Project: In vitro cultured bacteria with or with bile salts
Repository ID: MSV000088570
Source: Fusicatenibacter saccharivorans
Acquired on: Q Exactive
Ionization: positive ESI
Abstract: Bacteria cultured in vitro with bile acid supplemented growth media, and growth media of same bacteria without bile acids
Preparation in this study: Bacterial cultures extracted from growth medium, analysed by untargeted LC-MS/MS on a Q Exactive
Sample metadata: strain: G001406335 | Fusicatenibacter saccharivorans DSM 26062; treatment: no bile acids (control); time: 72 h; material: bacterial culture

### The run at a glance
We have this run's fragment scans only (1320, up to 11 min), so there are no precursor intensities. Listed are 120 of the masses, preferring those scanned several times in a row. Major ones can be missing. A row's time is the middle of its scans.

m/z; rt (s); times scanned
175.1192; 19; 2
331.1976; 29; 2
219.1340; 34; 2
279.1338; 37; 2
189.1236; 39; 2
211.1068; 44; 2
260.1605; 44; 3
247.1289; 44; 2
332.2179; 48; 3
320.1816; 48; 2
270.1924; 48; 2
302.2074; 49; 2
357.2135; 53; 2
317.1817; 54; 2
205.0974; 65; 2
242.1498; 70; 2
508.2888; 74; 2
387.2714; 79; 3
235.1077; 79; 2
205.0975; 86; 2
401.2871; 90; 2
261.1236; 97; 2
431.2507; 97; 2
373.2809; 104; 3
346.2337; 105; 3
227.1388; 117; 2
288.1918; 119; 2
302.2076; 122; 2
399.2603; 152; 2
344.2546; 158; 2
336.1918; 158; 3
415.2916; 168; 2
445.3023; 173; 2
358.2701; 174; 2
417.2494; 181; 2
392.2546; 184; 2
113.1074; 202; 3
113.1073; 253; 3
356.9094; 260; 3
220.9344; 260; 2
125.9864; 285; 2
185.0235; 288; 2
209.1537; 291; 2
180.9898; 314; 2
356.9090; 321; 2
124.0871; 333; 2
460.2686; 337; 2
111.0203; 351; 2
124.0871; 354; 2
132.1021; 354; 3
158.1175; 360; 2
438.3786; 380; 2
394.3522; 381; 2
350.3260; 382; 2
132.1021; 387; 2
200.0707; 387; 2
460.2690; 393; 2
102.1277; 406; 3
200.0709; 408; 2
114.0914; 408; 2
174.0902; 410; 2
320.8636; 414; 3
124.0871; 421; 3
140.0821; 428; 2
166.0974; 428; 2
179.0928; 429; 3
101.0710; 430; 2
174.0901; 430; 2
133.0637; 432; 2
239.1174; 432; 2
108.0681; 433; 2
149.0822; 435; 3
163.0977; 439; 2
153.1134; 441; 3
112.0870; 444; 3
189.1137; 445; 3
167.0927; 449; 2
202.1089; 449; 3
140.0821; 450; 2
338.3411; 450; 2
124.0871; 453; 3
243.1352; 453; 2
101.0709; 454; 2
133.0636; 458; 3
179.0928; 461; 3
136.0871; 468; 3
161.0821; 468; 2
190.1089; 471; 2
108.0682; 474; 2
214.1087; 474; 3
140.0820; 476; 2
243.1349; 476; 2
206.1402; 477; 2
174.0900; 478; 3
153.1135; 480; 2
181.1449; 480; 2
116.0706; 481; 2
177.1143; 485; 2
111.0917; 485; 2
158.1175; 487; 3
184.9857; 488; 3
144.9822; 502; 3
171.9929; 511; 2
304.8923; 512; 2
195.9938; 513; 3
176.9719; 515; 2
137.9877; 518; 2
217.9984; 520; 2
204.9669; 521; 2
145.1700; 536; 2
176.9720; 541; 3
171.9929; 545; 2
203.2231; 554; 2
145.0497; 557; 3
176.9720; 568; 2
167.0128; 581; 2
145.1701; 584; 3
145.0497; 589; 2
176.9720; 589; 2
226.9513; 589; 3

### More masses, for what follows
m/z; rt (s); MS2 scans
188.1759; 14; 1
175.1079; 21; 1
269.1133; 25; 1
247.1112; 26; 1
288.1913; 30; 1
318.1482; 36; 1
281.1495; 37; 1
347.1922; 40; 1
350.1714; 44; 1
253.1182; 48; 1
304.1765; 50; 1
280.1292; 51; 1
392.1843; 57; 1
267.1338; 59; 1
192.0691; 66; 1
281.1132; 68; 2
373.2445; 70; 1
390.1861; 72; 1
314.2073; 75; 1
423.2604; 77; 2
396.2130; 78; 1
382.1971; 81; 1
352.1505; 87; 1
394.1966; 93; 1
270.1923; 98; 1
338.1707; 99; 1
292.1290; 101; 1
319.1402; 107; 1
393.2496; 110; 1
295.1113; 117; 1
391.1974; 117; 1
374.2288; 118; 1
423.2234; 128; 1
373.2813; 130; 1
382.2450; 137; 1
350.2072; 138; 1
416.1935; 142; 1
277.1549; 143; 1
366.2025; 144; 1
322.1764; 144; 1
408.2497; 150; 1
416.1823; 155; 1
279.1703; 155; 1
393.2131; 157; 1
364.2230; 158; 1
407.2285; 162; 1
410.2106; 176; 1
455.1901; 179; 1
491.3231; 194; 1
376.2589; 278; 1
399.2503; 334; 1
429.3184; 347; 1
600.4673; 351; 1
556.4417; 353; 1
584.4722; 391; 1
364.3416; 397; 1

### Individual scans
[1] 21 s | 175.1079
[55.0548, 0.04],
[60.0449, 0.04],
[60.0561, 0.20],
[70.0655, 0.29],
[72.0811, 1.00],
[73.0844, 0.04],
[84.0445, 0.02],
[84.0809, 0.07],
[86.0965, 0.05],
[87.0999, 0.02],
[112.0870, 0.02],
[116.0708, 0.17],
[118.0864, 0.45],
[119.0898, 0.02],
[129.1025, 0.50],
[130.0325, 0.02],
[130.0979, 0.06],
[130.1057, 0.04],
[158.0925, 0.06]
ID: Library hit: Gly-Val; C7H14N2O3; [M+H]+; CC(C)C(NC(=O)CN)C(=O)O. Class: Organic acids and derivatives / Carboxylic acids and derivatives.
Peak formulas, by exact mass:
- 129.1025 C6H13N2O+ (CH2O2 lost)
- 118.0864 C5H12NO2+ (*NC(C(=O)O)C(C)C)
- 116.0708 C5H10NO2+ (*NC(C(=O)O)C(C)C)
- 86.0965 C5H12N+ (C2H3NO3 lost)
- 84.0809 C5H10N+ (C2H5NO3 lost)
- 84.0445 C4H6NO+ (C3H9NO2 lost)
- 72.0811 C4H10N+ valine immonium
- 70.0655 C4H8N+
- 55.0548 C4H7+

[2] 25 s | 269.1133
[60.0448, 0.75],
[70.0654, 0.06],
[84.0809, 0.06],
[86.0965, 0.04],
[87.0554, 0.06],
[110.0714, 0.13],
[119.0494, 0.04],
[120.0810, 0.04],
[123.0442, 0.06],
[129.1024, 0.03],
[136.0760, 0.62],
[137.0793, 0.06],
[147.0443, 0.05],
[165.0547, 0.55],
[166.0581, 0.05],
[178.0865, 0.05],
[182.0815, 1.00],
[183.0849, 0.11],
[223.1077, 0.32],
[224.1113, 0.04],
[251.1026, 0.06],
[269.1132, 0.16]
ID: C12H16N2O5, seen as [M+H]+. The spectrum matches Ser-Tyr, NC(CO)C(=O)NC(Cc1ccc(O)cc1)C(=O)O (MSI level 2). Compound class: Organic acids and derivatives / Carboxylic acids and derivatives.
Peak formulas, by exact mass:
- 269.1132 C12H17N2O5+ (precursor)
- 251.1026 C12H15N2O4+ (H2O lost)
- 223.1077 C11H15N2O3+ (CH2O2 lost)
- 182.0815 C9H12NO3+ (*NC(Cc1ccc(O)cc1)C(=O)O)
- 178.0865 C10H12NO2+ (C2H5NO3 lost)
- 165.0547 C9H9O3+ (*C(Cc1ccc(O)cc1)C(=O)O)
- 147.0443 C9H7O2+
- 136.0760 C8H10NO+ tyrosine immonium
- 123.0442 C7H7O2+
- 119.0494 C8H7O+
- 87.0554 C3H7N2O+
- 60.0448 C2H6NO+

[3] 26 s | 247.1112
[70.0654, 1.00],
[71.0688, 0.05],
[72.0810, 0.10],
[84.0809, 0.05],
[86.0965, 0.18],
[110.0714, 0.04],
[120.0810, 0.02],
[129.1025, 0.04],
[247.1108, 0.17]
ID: [M+H]+ of C10H18N2O3S; probably Prolyl-Methionine, CSCCC(NC(=O)C1CCCN1)C(=O)O or a near isomer. Class: Carboxylic acids and derivatives.
Peak formulas, by exact mass:
- 247.1108 C10H19N2O3S+ (precursor)
- 86.0965 C5H12N+
- 84.0809 C5H10N+
- 72.0810 C4H10N+
- 70.0654 C4H8N+

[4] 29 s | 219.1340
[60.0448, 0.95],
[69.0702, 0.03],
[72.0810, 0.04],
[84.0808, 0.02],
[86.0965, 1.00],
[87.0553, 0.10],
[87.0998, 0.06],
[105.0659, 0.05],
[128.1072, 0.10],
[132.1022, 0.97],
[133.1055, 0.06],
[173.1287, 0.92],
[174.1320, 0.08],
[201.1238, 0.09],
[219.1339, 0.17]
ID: Neutral formula C9H18N2O4 ([M+H]+); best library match Serylleucine, SMILES CC(C)CC(NC(=O)C(N)CO)C(=O)O. Alternative with the same formula: Ser-Ile (CCC(C)C(NC(=O)C(N)CO)C(=O)O).
Peak formulas, by exact mass:
- 219.1339 C9H19N2O4+ (precursor)
- 201.1238 C9H17N2O3+ (H2O lost)
- 173.1287 C8H17N2O2+ (CH2O2 lost)
- 132.1022 C6H14NO2+ (C3H5NO2 lost)
- 128.1072 C7H14NO+ (C2H5NO3 lost)
- 105.0659 C3H9N2O2+
- 87.0553 C3H7N2O+
- 86.0965 C5H12N+
- 84.0808 C5H10N+
- 72.0810 C4H10N+
- 69.0702 C5H9+
- 60.0448 C2H6NO+

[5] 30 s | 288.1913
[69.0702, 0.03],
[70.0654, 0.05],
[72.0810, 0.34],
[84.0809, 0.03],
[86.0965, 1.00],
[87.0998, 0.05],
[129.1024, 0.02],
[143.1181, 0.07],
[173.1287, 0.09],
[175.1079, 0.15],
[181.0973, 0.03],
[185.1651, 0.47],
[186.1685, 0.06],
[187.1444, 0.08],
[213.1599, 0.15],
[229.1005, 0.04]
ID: Tentatively Ile-Val-Gly, CCC(C)C(N)C(=O)NC(C(=O)NCC(=O)O)C(C)C or a related isomer (C13H25N3O4, [M+H]+). Class: Polypeptides.
Peak formulas, by exact mass:
- 213.1599 C11H21N2O2+ (C2H5NO2 lost)
- 187.1444 C9H19N2O2+
- 185.1651 C10H21N2O+
- 175.1079 C7H15N2O3+
- 173.1287 C8H17N2O2+
- 143.1181 C7H15N2O+
- 86.0965 C5H12N+
- 72.0810 C4H10N+
- 70.0654 C4H8N+
Structure candidates for C13H25N3O4 [M+H]+, most likely first:
- Ile-Val-Gly, CCC(C)C(N)C(=O)NC(C(=O)NCC(=O)O)C(C)C: 0.43
- Val-Ile-Gly, CCC(C)C(NC(=O)C(N)C(C)C)C(=O)NCC(=O)O: 0.04
- something else: 0.53

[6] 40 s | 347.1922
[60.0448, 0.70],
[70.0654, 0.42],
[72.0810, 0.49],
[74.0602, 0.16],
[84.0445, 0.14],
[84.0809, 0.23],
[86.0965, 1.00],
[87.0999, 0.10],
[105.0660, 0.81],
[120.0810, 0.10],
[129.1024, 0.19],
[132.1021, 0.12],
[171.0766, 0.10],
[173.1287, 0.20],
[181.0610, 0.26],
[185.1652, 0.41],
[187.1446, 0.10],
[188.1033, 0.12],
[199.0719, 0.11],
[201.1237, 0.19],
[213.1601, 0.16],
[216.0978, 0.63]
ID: Tentatively Ser-Gln-Ile, CCC(C)C(NC(=O)C(CCC(N)=O)NC(=O)C(N)CO)C(=O)O or a related isomer (C14H26N4O6, [M+H]+).
Peak formulas, by exact mass:
- 216.0978 C8H14N3O4+
- 213.1601 C11H21N2O2+
- 201.1237 C9H17N2O3+
- 199.0719 C8H11N2O4+
- 188.1033 C7H14N3O3+
- 187.1446 C9H19N2O2+
- 185.1652 C10H21N2O+
- 181.0610 C8H9N2O3+
- 173.1287 C8H17N2O2+
- 171.0766 C7H11N2O3+
- 132.1021 C6H14NO2+
- 129.1024 C6H13N2O+
- 120.0810 C8H10N+
- 105.0660 C3H9N2O2+
- 86.0965 C5H12N+
- 84.0809 C5H10N+
- 84.0445 C4H6NO+
- 74.0602 C3H8NO+
- 72.0810 C4H10N+
- 70.0654 C4H8N+
- 60.0448 C2H6NO+
Structure candidates for C14H26N4O6 [M+H]+, most likely first:
- Ser-Gln-Ile, CCC(C)C(NC(=O)C(CCC(N)=O)NC(=O)C(N)CO)C(=O)O: 0.12
- Gln-Ser-Ile, CCC(C)C(NC(=O)C(CO)NC(=O)C(N)CCC(N)=O)C(=O)O: 0.05
- Ser-Gln-Leu, CC(C)CC(NC(=O)C(CCC(N)=O)NC(=O)C(N)CO)C(=O)O: 0.04
- Gln-Ser-Leu, CC(C)CC(NC(=O)C(CO)NC(=O)C(N)CCC(N)=O)C(=O)O: 0.03
- something else: 0.76

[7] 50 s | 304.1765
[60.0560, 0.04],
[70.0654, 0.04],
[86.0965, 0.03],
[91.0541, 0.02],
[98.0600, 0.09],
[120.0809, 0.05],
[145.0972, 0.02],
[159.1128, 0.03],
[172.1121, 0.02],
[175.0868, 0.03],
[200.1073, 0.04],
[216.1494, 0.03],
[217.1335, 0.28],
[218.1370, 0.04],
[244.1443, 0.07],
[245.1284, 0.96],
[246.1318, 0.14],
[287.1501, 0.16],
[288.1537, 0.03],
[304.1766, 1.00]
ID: [M+H]+ of C15H21N5O2; probably N=C(N)NCCCC1NC(=O)C(Cc2ccccc2)NC1=O or a near isomer. Class: Carboxylic acids and derivatives.
Peak formulas, by exact mass:
- 304.1766 C15H22N5O2+ (precursor)
- 287.1501 C15H19N4O2+ (NH3 lost)
- 245.1284 C14H17N2O2+ (CH5N3 lost)
- 244.1443 C14H18N3O+ (CH4N2O lost)
- 217.1335 C13H17N2O+ (C2H5N3O lost)
- 200.1073 C13H14NO+
- 120.0809 C8H10N+
- 98.0600 C5H8NO+
- 70.0654 C4H8N+

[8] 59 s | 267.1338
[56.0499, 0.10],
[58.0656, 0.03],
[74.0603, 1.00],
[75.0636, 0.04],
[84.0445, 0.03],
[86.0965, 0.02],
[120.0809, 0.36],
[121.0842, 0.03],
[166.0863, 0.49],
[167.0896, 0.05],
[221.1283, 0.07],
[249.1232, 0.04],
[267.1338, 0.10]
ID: H-Thr-Phe-OH, C13H18N2O4, [M+H]+, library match (level 2). SMILES CC(O)C(N)C(=O)NC(Cc1ccccc1)C(=O)O.
Peak formulas, by exact mass:
- 267.1338 C13H19N2O4+ (precursor)
- 249.1232 C13H17N2O3+ (H2O lost)
- 221.1283 C12H17N2O2+ (CH2O2 lost)
- 166.0863 C9H12NO2+ (*NC(Cc1ccccc1)C(=O)O)
- 120.0809 C8H10N+ phenylalanine immonium
- 86.0965 C5H12N+
- 84.0445 C4H6NO+
- 74.0603 C3H8NO+
- 58.0656 C3H8N+
- 56.0499 C3H6N+

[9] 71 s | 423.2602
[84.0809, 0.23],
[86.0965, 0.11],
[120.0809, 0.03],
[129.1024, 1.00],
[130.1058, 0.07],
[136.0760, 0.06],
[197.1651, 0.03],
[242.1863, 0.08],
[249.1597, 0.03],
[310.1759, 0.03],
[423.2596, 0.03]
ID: Tentatively Lys-Leu-Tyr, CC(C)CC(NC(=O)C(N)CCCCN)C(=O)NC(Cc1ccc(O)cc1)C(=O)O or a related isomer (C21H34N4O5, [M+H]+). Class: Polypeptides.
Peak formulas, by exact mass:
- 423.2596 C21H35N4O5+ (precursor)
- 242.1863 C12H24N3O2+
- 136.0760 C8H10NO+
- 129.1024 C6H13N2O+
- 86.0965 C5H12N+
- 84.0809 C5H10N+
Structure candidates for C21H34N4O5 [M+H]+, most likely first:
- Lys-Leu-Tyr, CC(C)CC(NC(=O)C(N)CCCCN)C(=O)NC(Cc1ccc(O)cc1)C(=O)O: 0.24
- Lys-Ile-Tyr, CCC(C)C(NC(=O)C(N)CCCCN)C(=O)NC(Cc1ccc(O)cc1)C(=O)O: 0.13
- Leu-Lys-Tyr, CC(C)CC(N)C(=O)NC(CCCCN)C(=O)NC(Cc1ccc(O)cc1)C(=O)O: 0.11
- something else: 0.52

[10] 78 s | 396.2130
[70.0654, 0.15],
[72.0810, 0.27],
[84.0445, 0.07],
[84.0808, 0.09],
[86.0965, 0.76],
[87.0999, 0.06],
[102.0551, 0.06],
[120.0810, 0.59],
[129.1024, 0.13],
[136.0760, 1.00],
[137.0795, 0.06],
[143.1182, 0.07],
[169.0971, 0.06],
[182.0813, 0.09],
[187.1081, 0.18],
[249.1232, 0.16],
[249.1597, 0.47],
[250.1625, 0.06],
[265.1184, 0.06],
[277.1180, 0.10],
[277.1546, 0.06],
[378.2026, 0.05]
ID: Tentatively Leu-Tyr-Thr, CC(C)CC(N)C(=O)NC(Cc1ccc(O)cc1)C(=O)NC(C(=O)O)C(C)O or a related isomer (C19H29N3O6, [M+H]+).
Peak formulas, by exact mass:
- 378.2026 C19H28N3O5+ (H2O lost)
- 277.1546 C15H21N2O3+
- 277.1180 C14H17N2O4+
- 265.1184 C13H17N2O4+
- 249.1597 C14H21N2O2+
- 249.1232 C13H17N2O3+
- 187.1081 C8H15N2O3+
- 182.0813 C9H12NO3+
- 169.0971 C8H13N2O2+
- 143.1182 C7H15N2O+
- 136.0760 C8H10NO+
- 129.1024 C6H13N2O+
- 120.0810 C8H10N+
- 102.0551 C4H8NO2+
- 86.0965 C5H12N+
- 84.0808 C5H10N+
- 84.0445 C4H6NO+
- 72.0810 C4H10N+
- 70.0654 C4H8N+

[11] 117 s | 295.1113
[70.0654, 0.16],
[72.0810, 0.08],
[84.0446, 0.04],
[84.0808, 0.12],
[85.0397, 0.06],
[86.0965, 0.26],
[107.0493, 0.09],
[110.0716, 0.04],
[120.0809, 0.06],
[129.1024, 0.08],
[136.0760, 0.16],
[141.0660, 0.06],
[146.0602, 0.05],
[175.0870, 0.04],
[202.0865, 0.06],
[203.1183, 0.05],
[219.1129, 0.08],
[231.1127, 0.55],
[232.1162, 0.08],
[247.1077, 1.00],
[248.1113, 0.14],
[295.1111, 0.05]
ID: Tentatively CSCCC1NC(=O)C(Cc2ccc(O)cc2)NC1=O or a related isomer (C14H18N2O3S, [M+H]+).
Peak formulas, by exact mass:
- 295.1111 C14H19N2O3S+ (precursor)
- 247.1077 C13H15N2O3+ (CH4S lost)
- 231.1127 C13H15N2O2+ (CH4OS lost)
- 219.1129 C12H15N2O2+ (C2H4OS lost)
- 203.1183 C12H15N2O+ (C2H4O2S lost)
- 202.0865 C12H12NO2+ (C2H7NOS lost)
- 146.0602 C9H8NO+
- 141.0660 C6H9N2O2+
- 136.0760 C8H10NO+
- 129.1024 C6H13N2O+
- 120.0809 C8H10N+
- 107.0493 C7H7O+
- 86.0965 C5H12N+
- 85.0397 C3H5N2O+
- 84.0808 C5H10N+
- 84.0446 C4H6NO+
- 72.0810 C4H10N+
- 70.0654 C4H8N+

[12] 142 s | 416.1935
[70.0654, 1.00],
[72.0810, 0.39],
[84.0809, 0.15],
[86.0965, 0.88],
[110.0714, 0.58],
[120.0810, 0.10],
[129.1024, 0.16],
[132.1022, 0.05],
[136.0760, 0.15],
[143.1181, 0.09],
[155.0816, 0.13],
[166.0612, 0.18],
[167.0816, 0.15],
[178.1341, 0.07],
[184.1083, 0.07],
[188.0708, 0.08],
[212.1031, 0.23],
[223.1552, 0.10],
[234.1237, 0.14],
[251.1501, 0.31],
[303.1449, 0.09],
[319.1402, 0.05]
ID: Tentatively NC(=O)CC(NC(=O)C1CCCN1)C(=O)NC(Cc1c[nH]c2ccccc12)C(=O)O or a related isomer (C20H25N5O5, [M+H]+). Class: Carboxylic acids and derivatives.
Peak formulas, by exact mass:
- 319.1402 C15H19N4O4+ (C5H7NO lost)
- 303.1449 C15H19N4O3+
- 251.1501 C12H19N4O2+
- 234.1237 C12H16N3O2+
- 223.1552 C11H19N4O+
- 212.1031 C9H14N3O3+
- 188.0708 C11H10NO2+
- 184.1083 C8H14N3O2+
- 178.1341 C10H16N3+
- 167.0816 C8H11N2O2+
- 166.0612 C7H8N3O2+
- 155.0816 C7H11N2O2+
- 143.1181 C7H15N2O+
- 136.0760 C8H10NO+
- 132.1022 C6H14NO2+
- 129.1024 C6H13N2O+
- 120.0810 C8H10N+
- 110.0714 C5H8N3+
- 86.0965 C5H12N+
- 84.0809 C5H10N+
- 72.0810 C4H10N+
- 70.0654 C4H8N+

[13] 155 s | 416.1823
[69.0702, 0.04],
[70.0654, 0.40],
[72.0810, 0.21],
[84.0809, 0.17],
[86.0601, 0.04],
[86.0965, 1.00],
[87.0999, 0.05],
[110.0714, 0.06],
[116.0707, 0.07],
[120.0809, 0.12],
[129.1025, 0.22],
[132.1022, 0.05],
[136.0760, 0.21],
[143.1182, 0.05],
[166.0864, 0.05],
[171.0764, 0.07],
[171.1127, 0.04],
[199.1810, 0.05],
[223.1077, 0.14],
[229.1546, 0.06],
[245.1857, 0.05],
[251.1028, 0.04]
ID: Tentatively Tyr-Ser-Phe, NC(Cc1ccc(O)cc1)C(=O)NC(CO)C(=O)NC(Cc1ccccc1)C(=O)O or a related isomer (C21H25N3O6, [M+H]+).
Peak formulas, by exact mass:
- 229.1546 C11H21N2O3+
- 223.1077 C11H15N2O3+
- 171.1127 C8H15N2O2+
- 171.0764 C7H11N2O3+
- 166.0864 C9H12NO2+
- 143.1182 C7H15N2O+
- 136.0760 C8H10NO+
- 132.1022 C6H14NO2+
- 129.1025 C6H13N2O+
- 120.0809 C8H10N+
- 116.0707 C5H10NO2+
- 110.0714 C5H8N3+
- 86.0965 C5H12N+
- 84.0809 C5H10N+
- 72.0810 C4H10N+
- 70.0654 C4H8N+
Structure candidates for C21H25N3O6 [M+H]+, most likely first:
- Tyr-Ser-Phe, NC(Cc1ccc(O)cc1)C(=O)NC(CO)C(=O)NC(Cc1ccccc1)C(=O)O: 0.23
- Ser-Tyr-Phe, NC(CO)C(=O)NC(Cc1ccc(O)cc1)C(=O)NC(Cc1ccccc1)C(=O)O: 0.05
- something else: 0.72

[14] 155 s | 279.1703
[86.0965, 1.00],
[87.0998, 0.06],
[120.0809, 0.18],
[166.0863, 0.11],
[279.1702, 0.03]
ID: Tentatively H-Leu-Phe-OH, CC(C)CC(N)C(=O)NC(Cc1ccccc1)C(=O)O or a related isomer (C15H22N2O3, [M+H]+). Class: Carboxylic acids and derivatives.
Peak formulas, by exact mass:
- 279.1702 C15H23N2O3+ (precursor)
- 166.0863 C9H12NO2+
- 120.0809 C8H10N+
- 86.0965 C5H12N+

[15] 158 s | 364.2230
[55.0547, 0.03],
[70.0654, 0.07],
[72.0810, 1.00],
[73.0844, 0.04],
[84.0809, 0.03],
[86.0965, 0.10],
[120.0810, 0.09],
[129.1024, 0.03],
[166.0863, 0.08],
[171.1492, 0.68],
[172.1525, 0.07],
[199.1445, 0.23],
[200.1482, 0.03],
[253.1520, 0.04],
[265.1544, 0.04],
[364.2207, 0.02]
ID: [M+H]+ of C19H29N3O4; probably Val-Val-Phe, CC(C)C(N)C(=O)NC(C(=O)NC(Cc1ccccc1)C(=O)O)C(C)C or a near isomer. Class: Polypeptides.
Peak formulas, by exact mass:
- 364.2207 C19H30N3O4+ (precursor)
- 265.1544 C14H21N2O3+ (C5H9NO lost)
- 199.1445 C10H19N2O2+
- 171.1492 C9H19N2O+
- 166.0863 C9H12NO2+
- 120.0810 C8H10N+
- 86.0965 C5H12N+
- 72.0810 C4H10N+
- 70.0654 C4H8N+

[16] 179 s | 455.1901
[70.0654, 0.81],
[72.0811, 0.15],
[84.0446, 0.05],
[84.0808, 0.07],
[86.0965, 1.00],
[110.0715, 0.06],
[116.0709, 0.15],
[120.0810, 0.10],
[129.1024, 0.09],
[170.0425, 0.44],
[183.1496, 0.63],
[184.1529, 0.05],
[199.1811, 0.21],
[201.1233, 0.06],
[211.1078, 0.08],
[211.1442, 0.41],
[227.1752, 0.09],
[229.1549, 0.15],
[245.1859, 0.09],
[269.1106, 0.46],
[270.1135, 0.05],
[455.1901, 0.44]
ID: Tentatively CC(C)C(N)C(=O)NC(CCC(=O)O)C(=O)NC(Cc1c[nH]c2ccccc12)C(=O)O or a related isomer (C21H28N4O6, [M+Na]+). Class: Polypeptides. This ion alone may not settle the call.
Peak formulas, by exact mass:
- 455.1901 C21H28N4NaO6+ (precursor)
- 269.1106 C10H18N2NaO5+
- 229.1549 C11H21N2O3+
- 227.1752 C12H23N2O2+
- 211.1442 C11H19N2O2+
- 211.1078 C10H15N2O3+
- 201.1233 C9H17N2O3+
- 199.1811 C11H23N2O+
- 183.1496 C10H19N2O+
- 170.0425 C5H9NNaO4+
- 129.1024 C6H13N2O+
- 120.0810 C8H10N+
- 116.0709 C5H10NO2+
- 110.0715 C5H8N3+
- 86.0965 C5H12N+
- 84.0808 C5H10N+
- 84.0446 C4H6NO+
- 72.0811 C4H10N+
- 70.0654 C4H8N+

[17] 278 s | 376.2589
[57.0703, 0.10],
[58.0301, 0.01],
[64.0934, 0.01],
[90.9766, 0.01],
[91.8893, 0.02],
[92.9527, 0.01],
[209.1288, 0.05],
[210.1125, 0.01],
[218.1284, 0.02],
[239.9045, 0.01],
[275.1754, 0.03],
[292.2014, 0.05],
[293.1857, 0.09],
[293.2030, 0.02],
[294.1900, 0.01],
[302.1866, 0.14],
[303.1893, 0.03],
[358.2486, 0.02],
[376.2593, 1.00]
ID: [M+H]+ of C21H33N3O3, probably CC(C)(C)C(=O)Nc1cc(NC(=O)C(C)(C)C)cc(NC(=O)C(C)(C)C)c1.
Peak formulas, by exact mass:
- 376.2593 C21H34N3O3+ (precursor)
- 358.2486 C21H32N3O2+ (H2O lost)
- 302.1866 C17H24N3O2+ (C4H10O lost)
- 293.1857 C16H25N2O3+ (C5H9N lost)
- 292.2014 C16H26N3O2+ (*Nc1cc(NC(=O)C(C)(C)C)cc(NC(=O)C(C)(C)C)c1)
- 275.1754 C16H23N2O2+ (*c1cc(NC(=O)C(C)(C)C)cc(NC(=O)C(C)(C)C)c1)
- 218.1284 C12H16N3O+
- 210.1125 C11H16NO3+
- 209.1288 C11H17N2O2+
- 57.0703 C4H9+ (*C(C)(C)C)
Structure candidates for C21H33N3O3 [M+H]+, most likely first:
- CC(C)(C)C(=O)Nc1cc(NC(=O)C(C)(C)C)cc(NC(=O)C(C)(C)C)c1: 0.75
- something else: 0.25

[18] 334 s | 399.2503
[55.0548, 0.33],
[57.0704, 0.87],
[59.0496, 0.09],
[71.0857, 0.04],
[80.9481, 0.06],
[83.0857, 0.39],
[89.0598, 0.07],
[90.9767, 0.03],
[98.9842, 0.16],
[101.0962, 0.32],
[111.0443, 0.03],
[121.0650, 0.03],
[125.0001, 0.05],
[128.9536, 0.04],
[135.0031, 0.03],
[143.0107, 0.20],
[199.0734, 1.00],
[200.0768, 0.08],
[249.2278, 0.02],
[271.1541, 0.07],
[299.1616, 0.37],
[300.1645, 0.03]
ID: Best structure, with high confidence: Tri(butoxyethyl)phosphate, CCCCOCCOP(=O)(OCCOCCCC)OCCOCCCC (C18H39O7P, [M+H]+). Class: Organic phosphoric acids and derivatives.
Peak formulas, by exact mass:
- 299.1616 C12H28O6P+ (*OP(=O)(OCCOCCCC)OCCOCCCC)
- 199.0734 C6H16O5P+
- 143.0107 C2H8O5P+
- 125.0001 C2H6O4P+
- 101.0962 C6H13O+ (*CCOCCCC)
- 98.9842 H4O4P+
- 89.0598 C4H9O2+
- 83.0857 C6H11+
- 59.0496 C3H7O+
- 57.0704 C4H9+ (*CCCC)
- 55.0548 C4H7+
Structure candidates for C18H39O7P [M+H]+, most likely first:
- Tri(butoxyethyl)phosphate, CCCCOCCOP(=O)(OCCOCCCC)OCCOCCCC: 0.96
- something else: 0.04

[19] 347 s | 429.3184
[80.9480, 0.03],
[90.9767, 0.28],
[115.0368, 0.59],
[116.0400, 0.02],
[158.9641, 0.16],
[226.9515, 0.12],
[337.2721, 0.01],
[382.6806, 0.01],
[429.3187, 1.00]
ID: Tentatively Laureth-5, CCCCCCCCCCCCOCCOCCOCCOCCOCCO or a related isomer (C22H46O6, [M+Na]+). Class: Organooxygen compounds. This ion alone may not settle the call.
Peak formulas, by exact mass:
- 429.3187 C22H46NaO6+ (precursor)
- 115.0368 C3H8NaO3+

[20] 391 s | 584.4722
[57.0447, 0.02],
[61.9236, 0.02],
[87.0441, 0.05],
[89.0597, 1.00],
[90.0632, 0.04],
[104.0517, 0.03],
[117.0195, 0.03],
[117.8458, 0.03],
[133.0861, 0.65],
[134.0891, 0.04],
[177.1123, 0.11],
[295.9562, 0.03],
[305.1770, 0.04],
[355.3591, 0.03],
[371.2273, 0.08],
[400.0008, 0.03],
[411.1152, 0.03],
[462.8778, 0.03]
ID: Tentatively CCCCCCCCCCCCCCOCCOCCOCCOCCOCCOCCOCCOCCO or a related isomer (C30H62O9, [M+NH4]+). Class: Organooxygen compounds.
Peak formulas, by exact mass:
- 371.2273 C16H35O9+
- 177.1123 C8H17O4+
- 133.0861 C6H13O3+
- 89.0597 C4H9O2+
- 87.0441 C4H7O2+

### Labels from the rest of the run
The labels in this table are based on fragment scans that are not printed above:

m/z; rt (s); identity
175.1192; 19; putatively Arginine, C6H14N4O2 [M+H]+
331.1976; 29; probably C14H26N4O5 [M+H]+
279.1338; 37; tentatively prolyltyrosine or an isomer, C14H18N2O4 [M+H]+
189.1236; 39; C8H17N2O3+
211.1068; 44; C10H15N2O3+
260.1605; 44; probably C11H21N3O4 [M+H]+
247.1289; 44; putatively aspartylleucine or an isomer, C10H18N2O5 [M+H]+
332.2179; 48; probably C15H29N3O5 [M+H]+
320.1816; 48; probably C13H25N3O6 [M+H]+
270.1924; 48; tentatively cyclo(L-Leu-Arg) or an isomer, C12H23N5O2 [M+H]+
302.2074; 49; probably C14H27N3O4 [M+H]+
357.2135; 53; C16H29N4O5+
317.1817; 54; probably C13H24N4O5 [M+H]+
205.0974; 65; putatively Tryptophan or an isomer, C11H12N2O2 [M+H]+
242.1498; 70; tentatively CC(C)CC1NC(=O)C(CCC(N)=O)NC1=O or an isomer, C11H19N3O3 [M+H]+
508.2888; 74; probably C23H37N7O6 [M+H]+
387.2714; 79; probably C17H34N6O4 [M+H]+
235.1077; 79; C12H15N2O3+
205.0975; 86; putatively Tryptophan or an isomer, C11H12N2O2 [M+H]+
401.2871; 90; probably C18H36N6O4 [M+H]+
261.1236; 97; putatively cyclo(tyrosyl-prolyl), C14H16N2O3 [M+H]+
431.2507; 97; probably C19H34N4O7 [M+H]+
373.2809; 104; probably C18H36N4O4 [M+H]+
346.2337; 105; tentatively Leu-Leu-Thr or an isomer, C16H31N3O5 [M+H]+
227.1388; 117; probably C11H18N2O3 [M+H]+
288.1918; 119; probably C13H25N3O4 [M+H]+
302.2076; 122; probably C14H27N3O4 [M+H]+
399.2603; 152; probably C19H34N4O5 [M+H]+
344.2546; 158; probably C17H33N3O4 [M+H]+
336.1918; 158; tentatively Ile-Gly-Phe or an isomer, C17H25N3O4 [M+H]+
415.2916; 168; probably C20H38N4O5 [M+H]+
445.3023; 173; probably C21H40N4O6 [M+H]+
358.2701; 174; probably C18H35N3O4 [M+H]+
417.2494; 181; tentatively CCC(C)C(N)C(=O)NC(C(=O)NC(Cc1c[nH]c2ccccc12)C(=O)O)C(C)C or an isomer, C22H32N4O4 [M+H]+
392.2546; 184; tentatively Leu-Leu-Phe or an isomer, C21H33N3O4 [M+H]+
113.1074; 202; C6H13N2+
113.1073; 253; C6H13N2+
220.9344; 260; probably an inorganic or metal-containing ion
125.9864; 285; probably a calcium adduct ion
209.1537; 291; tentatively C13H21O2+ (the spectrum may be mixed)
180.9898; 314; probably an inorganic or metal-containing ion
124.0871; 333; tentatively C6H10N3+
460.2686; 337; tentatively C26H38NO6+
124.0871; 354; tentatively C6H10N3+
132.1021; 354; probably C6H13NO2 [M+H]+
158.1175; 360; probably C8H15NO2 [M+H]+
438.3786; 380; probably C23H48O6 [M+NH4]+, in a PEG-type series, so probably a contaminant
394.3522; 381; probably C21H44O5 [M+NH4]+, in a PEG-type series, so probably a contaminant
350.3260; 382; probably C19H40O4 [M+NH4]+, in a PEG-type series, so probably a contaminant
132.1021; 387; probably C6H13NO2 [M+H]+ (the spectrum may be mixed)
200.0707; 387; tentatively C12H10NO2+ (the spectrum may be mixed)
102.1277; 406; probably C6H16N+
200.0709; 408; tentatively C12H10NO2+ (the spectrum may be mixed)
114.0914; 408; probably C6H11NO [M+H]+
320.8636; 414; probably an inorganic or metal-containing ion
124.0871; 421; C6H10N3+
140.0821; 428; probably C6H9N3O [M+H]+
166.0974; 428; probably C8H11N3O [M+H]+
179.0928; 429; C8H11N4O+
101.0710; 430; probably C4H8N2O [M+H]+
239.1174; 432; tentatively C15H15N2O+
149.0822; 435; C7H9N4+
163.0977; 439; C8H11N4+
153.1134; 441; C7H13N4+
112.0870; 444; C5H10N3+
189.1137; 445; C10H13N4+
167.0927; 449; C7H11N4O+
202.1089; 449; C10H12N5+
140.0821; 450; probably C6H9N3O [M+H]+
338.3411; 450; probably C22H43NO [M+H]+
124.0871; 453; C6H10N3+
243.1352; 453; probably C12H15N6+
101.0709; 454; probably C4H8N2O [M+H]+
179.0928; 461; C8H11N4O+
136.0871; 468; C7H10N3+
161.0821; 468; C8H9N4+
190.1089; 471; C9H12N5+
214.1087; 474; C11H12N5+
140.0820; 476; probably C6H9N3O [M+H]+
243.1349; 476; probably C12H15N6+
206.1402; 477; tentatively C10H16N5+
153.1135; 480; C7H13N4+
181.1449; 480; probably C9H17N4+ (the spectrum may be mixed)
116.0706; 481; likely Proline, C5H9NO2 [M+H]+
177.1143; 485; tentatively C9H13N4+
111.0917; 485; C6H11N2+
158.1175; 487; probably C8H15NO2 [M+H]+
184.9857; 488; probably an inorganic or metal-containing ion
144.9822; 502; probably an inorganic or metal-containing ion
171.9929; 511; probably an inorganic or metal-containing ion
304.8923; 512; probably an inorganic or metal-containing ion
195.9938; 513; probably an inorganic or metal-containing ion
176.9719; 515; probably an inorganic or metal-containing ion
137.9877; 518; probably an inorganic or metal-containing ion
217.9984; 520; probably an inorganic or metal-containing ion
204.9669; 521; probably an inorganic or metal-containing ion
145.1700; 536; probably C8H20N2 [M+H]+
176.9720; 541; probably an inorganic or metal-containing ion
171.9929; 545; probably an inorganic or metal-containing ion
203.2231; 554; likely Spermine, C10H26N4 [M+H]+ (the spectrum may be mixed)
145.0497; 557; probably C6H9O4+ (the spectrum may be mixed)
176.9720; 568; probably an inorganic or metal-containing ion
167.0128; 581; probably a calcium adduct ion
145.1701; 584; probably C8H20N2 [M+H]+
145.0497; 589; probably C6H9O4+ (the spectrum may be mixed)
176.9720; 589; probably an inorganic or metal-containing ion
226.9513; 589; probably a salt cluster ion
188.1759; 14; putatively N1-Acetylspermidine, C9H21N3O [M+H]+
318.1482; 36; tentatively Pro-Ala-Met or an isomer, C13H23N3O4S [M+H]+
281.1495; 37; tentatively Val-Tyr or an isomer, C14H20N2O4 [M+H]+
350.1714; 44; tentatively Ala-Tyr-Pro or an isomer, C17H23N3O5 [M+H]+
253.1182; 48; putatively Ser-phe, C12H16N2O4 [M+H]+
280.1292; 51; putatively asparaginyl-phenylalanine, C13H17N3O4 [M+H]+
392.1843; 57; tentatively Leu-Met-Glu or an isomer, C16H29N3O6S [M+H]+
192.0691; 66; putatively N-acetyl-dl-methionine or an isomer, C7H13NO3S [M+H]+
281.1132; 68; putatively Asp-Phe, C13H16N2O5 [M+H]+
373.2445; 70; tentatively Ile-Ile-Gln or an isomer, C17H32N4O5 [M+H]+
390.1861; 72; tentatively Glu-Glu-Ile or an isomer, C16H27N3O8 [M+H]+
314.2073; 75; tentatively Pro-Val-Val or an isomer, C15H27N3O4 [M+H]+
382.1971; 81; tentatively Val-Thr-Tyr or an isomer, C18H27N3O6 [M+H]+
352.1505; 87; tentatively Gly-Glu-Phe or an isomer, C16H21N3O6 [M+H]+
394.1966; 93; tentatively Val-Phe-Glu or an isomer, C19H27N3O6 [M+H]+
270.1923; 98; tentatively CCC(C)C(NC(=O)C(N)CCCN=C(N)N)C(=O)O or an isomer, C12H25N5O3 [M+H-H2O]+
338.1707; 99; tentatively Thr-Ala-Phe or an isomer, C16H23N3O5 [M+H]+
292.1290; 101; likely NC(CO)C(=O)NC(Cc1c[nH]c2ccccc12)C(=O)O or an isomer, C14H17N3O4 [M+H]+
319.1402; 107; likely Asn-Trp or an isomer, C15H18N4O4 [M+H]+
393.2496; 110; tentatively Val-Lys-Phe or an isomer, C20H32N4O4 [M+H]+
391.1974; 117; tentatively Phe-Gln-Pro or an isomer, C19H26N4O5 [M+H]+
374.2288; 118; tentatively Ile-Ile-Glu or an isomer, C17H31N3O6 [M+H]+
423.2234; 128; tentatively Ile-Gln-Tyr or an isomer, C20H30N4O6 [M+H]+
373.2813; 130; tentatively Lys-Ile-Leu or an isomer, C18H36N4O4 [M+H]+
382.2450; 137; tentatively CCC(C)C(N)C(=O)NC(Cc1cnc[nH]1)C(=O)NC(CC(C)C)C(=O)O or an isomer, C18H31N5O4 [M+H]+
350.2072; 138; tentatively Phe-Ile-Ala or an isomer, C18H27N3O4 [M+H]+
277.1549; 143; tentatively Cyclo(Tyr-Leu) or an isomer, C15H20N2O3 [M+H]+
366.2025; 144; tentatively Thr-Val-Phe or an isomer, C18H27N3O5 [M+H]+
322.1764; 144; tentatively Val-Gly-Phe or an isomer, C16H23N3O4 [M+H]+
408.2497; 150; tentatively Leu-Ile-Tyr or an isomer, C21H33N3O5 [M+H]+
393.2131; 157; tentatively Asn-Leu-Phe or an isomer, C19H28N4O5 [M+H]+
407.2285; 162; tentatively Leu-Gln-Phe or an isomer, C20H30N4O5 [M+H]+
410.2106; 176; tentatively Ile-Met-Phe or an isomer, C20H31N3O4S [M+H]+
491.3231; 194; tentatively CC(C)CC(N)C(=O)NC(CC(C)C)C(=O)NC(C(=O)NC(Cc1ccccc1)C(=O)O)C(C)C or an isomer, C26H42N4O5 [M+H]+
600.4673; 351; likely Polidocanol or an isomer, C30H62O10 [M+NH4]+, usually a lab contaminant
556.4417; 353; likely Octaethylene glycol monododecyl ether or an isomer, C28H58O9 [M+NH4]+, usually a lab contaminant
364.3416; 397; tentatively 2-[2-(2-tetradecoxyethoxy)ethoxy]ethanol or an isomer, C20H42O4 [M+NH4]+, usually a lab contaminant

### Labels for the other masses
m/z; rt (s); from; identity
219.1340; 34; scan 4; putatively Serylleucine or an isomer, C9H18N2O4 [M+H]+
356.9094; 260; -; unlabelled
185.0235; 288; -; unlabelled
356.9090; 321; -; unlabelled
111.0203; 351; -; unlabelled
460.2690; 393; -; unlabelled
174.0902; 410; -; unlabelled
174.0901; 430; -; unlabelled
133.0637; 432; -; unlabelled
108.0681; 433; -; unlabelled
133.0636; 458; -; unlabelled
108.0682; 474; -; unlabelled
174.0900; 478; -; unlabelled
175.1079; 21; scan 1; putatively Gly-Val, C7H14N2O3 [M+H]+
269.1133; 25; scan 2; putatively Ser-Tyr, C12H16N2O5 [M+H]+
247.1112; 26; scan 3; likely Prolyl-Methionine or an isomer, C10H18N2O3S [M+H]+
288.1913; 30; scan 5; tentatively Ile-Val-Gly or an isomer, C13H25N3O4 [M+H]+
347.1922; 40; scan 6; tentatively Ser-Gln-Ile or an isomer, C14H26N4O6 [M+H]+
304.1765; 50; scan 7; likely N=C(N)NCCCC1NC(=O)C(Cc2ccccc2)NC1=O or an isomer, C15H21N5O2 [M+H]+
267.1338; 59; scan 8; putatively H-Thr-Phe-OH, C13H18N2O4 [M+H]+
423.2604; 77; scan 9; tentatively Lys-Leu-Tyr or an isomer, C21H34N4O5 [M+H]+
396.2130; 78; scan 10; tentatively Leu-Tyr-Thr or an isomer, C19H29N3O6 [M+H]+
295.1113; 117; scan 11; tentatively CSCCC1NC(=O)C(Cc2ccc(O)cc2)NC1=O or an isomer, C14H18N2O3S [M+H]+
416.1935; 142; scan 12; tentatively NC(=O)CC(NC(=O)C1CCCN1)C(=O)NC(Cc1c[nH]c2ccccc12)C(=O)O or an isomer, C20H25N5O5 [M+H]+
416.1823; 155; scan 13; tentatively Tyr-Ser-Phe or an isomer, C21H25N3O6 [M+H]+
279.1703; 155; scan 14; tentatively H-Leu-Phe-OH or an isomer, C15H22N2O3 [M+H]+
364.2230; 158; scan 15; likely Val-Val-Phe or an isomer, C19H29N3O4 [M+H]+
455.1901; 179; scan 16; tentatively CC(C)C(N)C(=O)NC(CCC(=O)O)C(=O)NC(Cc1c[nH]c2ccccc12)C(=O)O or an isomer, C21H28N4O6 [M+Na]+
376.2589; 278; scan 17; likely CC(C)(C)C(=O)Nc1cc(NC(=O)C(C)(C)C)cc(NC(=O)C(C)(C)C)c1, C21H33N3O3 [M+H]+, usually a lab contaminant
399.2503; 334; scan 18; Tri(butoxyethyl)phosphate, C18H39O7P [M+H]+, usually a lab contaminant
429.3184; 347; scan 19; tentatively Laureth-5 or an isomer, C22H46O6 [M+Na]+, usually a lab contaminant
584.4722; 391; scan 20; tentatively CCCCCCCCCCCCCCOCCOCCOCCOCCOCCOCCOCCOCCO or an isomer, C30H62O9 [M+NH4]+, usually a lab contaminant

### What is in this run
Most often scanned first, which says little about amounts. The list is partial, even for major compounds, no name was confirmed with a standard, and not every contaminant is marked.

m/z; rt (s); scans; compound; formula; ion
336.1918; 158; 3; tentatively Ile-Gly-Phe or an isomer; C17H25N3O4; [M+H]+
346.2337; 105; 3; tentatively Leu-Leu-Thr or an isomer; C16H31N3O5; [M+H]+
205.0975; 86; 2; putatively Tryptophan or an isomer; C11H12N2O2; [M+H]+
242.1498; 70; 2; tentatively CC(C)CC1NC(=O)C(CCC(N)=O)NC1=O or an isomer; C11H19N3O3; [M+H]+
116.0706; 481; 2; likely Proline; C5H9NO2; [M+H]+
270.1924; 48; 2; tentatively cyclo(L-Leu-Arg) or an isomer; C12H23N5O2; [M+H]+
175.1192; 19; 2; putatively Arginine; C6H14N4O2; [M+H]+
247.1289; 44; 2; putatively aspartylleucine or an isomer; C10H18N2O5; [M+H]+
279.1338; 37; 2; tentatively prolyltyrosine or an isomer; C14H18N2O4; [M+H]+
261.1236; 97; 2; putatively cyclo(tyrosyl-prolyl); C14H16N2O3; [M+H]+
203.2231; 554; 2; likely Spermine (the spectrum may be mixed); C10H26N4; [M+H]+
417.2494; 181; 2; tentatively CCC(C)C(N)C(=O)NC(C(=O)NC(Cc1c[nH]c2ccccc12)C(=O)O)C(C)C or an isomer; C22H32N4O4; [M+H]+
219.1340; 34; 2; putatively Serylleucine or an isomer; C9H18N2O4; [M+H]+
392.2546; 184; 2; tentatively Leu-Leu-Phe or an isomer; C21H33N3O4; [M+H]+
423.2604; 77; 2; tentatively Lys-Leu-Tyr or an isomer; C21H34N4O5; [M+H]+
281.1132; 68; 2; putatively Asp-Phe; C13H16N2O5; [M+H]+
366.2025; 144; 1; tentatively Thr-Val-Phe or an isomer; C18H27N3O5; [M+H]+
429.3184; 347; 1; tentatively Laureth-5 or an isomer, usually a lab contaminant; C22H46O6; [M+Na]+
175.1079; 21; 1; putatively Gly-Val; C7H14N2O3; [M+H]+
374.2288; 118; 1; tentatively Ile-Ile-Glu or an isomer; C17H31N3O6; [M+H]+
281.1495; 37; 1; tentatively Val-Tyr or an isomer; C14H20N2O4; [M+H]+
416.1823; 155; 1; tentatively Tyr-Ser-Phe or an isomer; C21H25N3O6; [M+H]+
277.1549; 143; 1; tentatively Cyclo(Tyr-Leu) or an isomer; C15H20N2O3; [M+H]+
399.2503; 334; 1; Tri(butoxyethyl)phosphate, usually a lab contaminant; C18H39O7P; [M+H]+
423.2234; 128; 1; tentatively Ile-Gln-Tyr or an isomer; C20H30N4O6; [M+H]+
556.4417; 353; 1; likely Octaethylene glycol monododecyl ether or an isomer, usually a lab contaminant; C28H58O9; [M+NH4]+
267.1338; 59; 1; putatively H-Thr-Phe-OH; C13H18N2O4; [M+H]+
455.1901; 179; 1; tentatively CC(C)C(N)C(=O)NC(CCC(=O)O)C(=O)NC(Cc1c[nH]c2ccccc12)C(=O)O or an isomer; C21H28N4O6; [M+Na]+
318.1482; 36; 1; tentatively Pro-Ala-Met or an isomer; C13H23N3O4S; [M+H]+
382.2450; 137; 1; tentatively CCC(C)C(N)C(=O)NC(Cc1cnc[nH]1)C(=O)NC(CC(C)C)C(=O)O or an isomer; C18H31N5O4; [M+H]+
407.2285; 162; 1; tentatively Leu-Gln-Phe or an isomer; C20H30N4O5; [M+H]+
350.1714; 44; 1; tentatively Ala-Tyr-Pro or an isomer; C17H23N3O5; [M+H]+
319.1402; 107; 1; likely Asn-Trp or an isomer; C15H18N4O4; [M+H]+
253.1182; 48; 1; putatively Ser-phe; C12H16N2O4; [M+H]+
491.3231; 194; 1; tentatively CC(C)CC(N)C(=O)NC(CC(C)C)C(=O)NC(C(=O)NC(Cc1ccccc1)C(=O)O)C(C)C or an isomer; C26H42N4O5; [M+H]+
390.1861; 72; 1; tentatively Glu-Glu-Ile or an isomer; C16H27N3O8; [M+H]+
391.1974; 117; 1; tentatively Phe-Gln-Pro or an isomer; C19H26N4O5; [M+H]+
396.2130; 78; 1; tentatively Leu-Tyr-Thr or an isomer; C19H29N3O6; [M+H]+
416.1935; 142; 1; tentatively NC(=O)CC(NC(=O)C1CCCN1)C(=O)NC(Cc1c[nH]c2ccccc12)C(=O)O or an isomer; C20H25N5O5; [M+H]+
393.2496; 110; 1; tentatively Val-Lys-Phe or an isomer; C20H32N4O4; [M+H]+
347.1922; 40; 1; tentatively Ser-Gln-Ile or an isomer; C14H26N4O6; [M+H]+
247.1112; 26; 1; likely Prolyl-Methionine or an isomer; C10H18N2O3S; [M+H]+
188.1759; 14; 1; putatively N1-Acetylspermidine; C9H21N3O; [M+H]+
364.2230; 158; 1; likely Val-Val-Phe or an isomer; C19H29N3O4; [M+H]+
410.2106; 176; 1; tentatively Ile-Met-Phe or an isomer; C20H31N3O4S; [M+H]+
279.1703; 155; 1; tentatively H-Leu-Phe-OH or an isomer; C15H22N2O3; [M+H]+
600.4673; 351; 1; likely Polidocanol or an isomer, usually a lab contaminant; C30H62O10; [M+NH4]+
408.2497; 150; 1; tentatively Leu-Ile-Tyr or an isomer; C21H33N3O5; [M+H]+
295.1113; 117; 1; tentatively CSCCC1NC(=O)C(Cc2ccc(O)cc2)NC1=O or an isomer; C14H18N2O3S; [M+H]+
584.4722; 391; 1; tentatively CCCCCCCCCCCCCCOCCOCCOCCOCCOCCOCCOCCOCCO or an isomer, usually a lab contaminant; C30H62O9; [M+NH4]+
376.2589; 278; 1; likely CC(C)(C)C(=O)Nc1cc(NC(=O)C(C)(C)C)cc(NC(=O)C(C)(C)C)c1, usually a lab contaminant; C21H33N3O3; [M+H]+
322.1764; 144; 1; tentatively Val-Gly-Phe or an isomer; C16H23N3O4; [M+H]+
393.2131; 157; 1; tentatively Asn-Leu-Phe or an isomer; C19H28N4O5; [M+H]+
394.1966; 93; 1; tentatively Val-Phe-Glu or an isomer; C19H27N3O6; [M+H]+
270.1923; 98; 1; tentatively CCC(C)C(NC(=O)C(N)CCCN=C(N)N)C(=O)O or an isomer; C12H25N5O3; [M+H-H2O]+
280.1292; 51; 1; putatively asparaginyl-phenylalanine; C13H17N3O4; [M+H]+
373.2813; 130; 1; tentatively Lys-Ile-Leu or an isomer; C18H36N4O4; [M+H]+
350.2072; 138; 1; tentatively Phe-Ile-Ala or an isomer; C18H27N3O4; [M+H]+
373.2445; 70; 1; tentatively Ile-Ile-Gln or an isomer; C17H32N4O5; [M+H]+
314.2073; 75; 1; tentatively Pro-Val-Val or an isomer; C15H27N3O4; [M+H]+
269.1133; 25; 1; putatively Ser-Tyr; C12H16N2O5; [M+H]+
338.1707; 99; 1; tentatively Thr-Ala-Phe or an isomer; C16H23N3O5; [M+H]+
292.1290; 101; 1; likely NC(CO)C(=O)NC(Cc1c[nH]c2ccccc12)C(=O)O or an isomer; C14H17N3O4; [M+H]+
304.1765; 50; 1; likely N=C(N)NCCCC1NC(=O)C(Cc2ccccc2)NC1=O or an isomer; C15H21N5O2; [M+H]+
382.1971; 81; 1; tentatively Val-Thr-Tyr or an isomer; C18H27N3O6; [M+H]+
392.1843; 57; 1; tentatively Leu-Met-Glu or an isomer; C16H29N3O6S; [M+H]+
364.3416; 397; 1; tentatively 2-[2-(2-tetradecoxyethoxy)ethoxy]ethanol or an isomer, usually a lab contaminant; C20H42O4; [M+NH4]+
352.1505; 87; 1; tentatively Gly-Glu-Phe or an isomer; C16H21N3O6; [M+H]+
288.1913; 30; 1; tentatively Ile-Val-Gly or an isomer; C13H25N3O4; [M+H]+
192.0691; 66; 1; putatively N-acetyl-dl-methionine or an isomer; C7H13NO3S; [M+H]+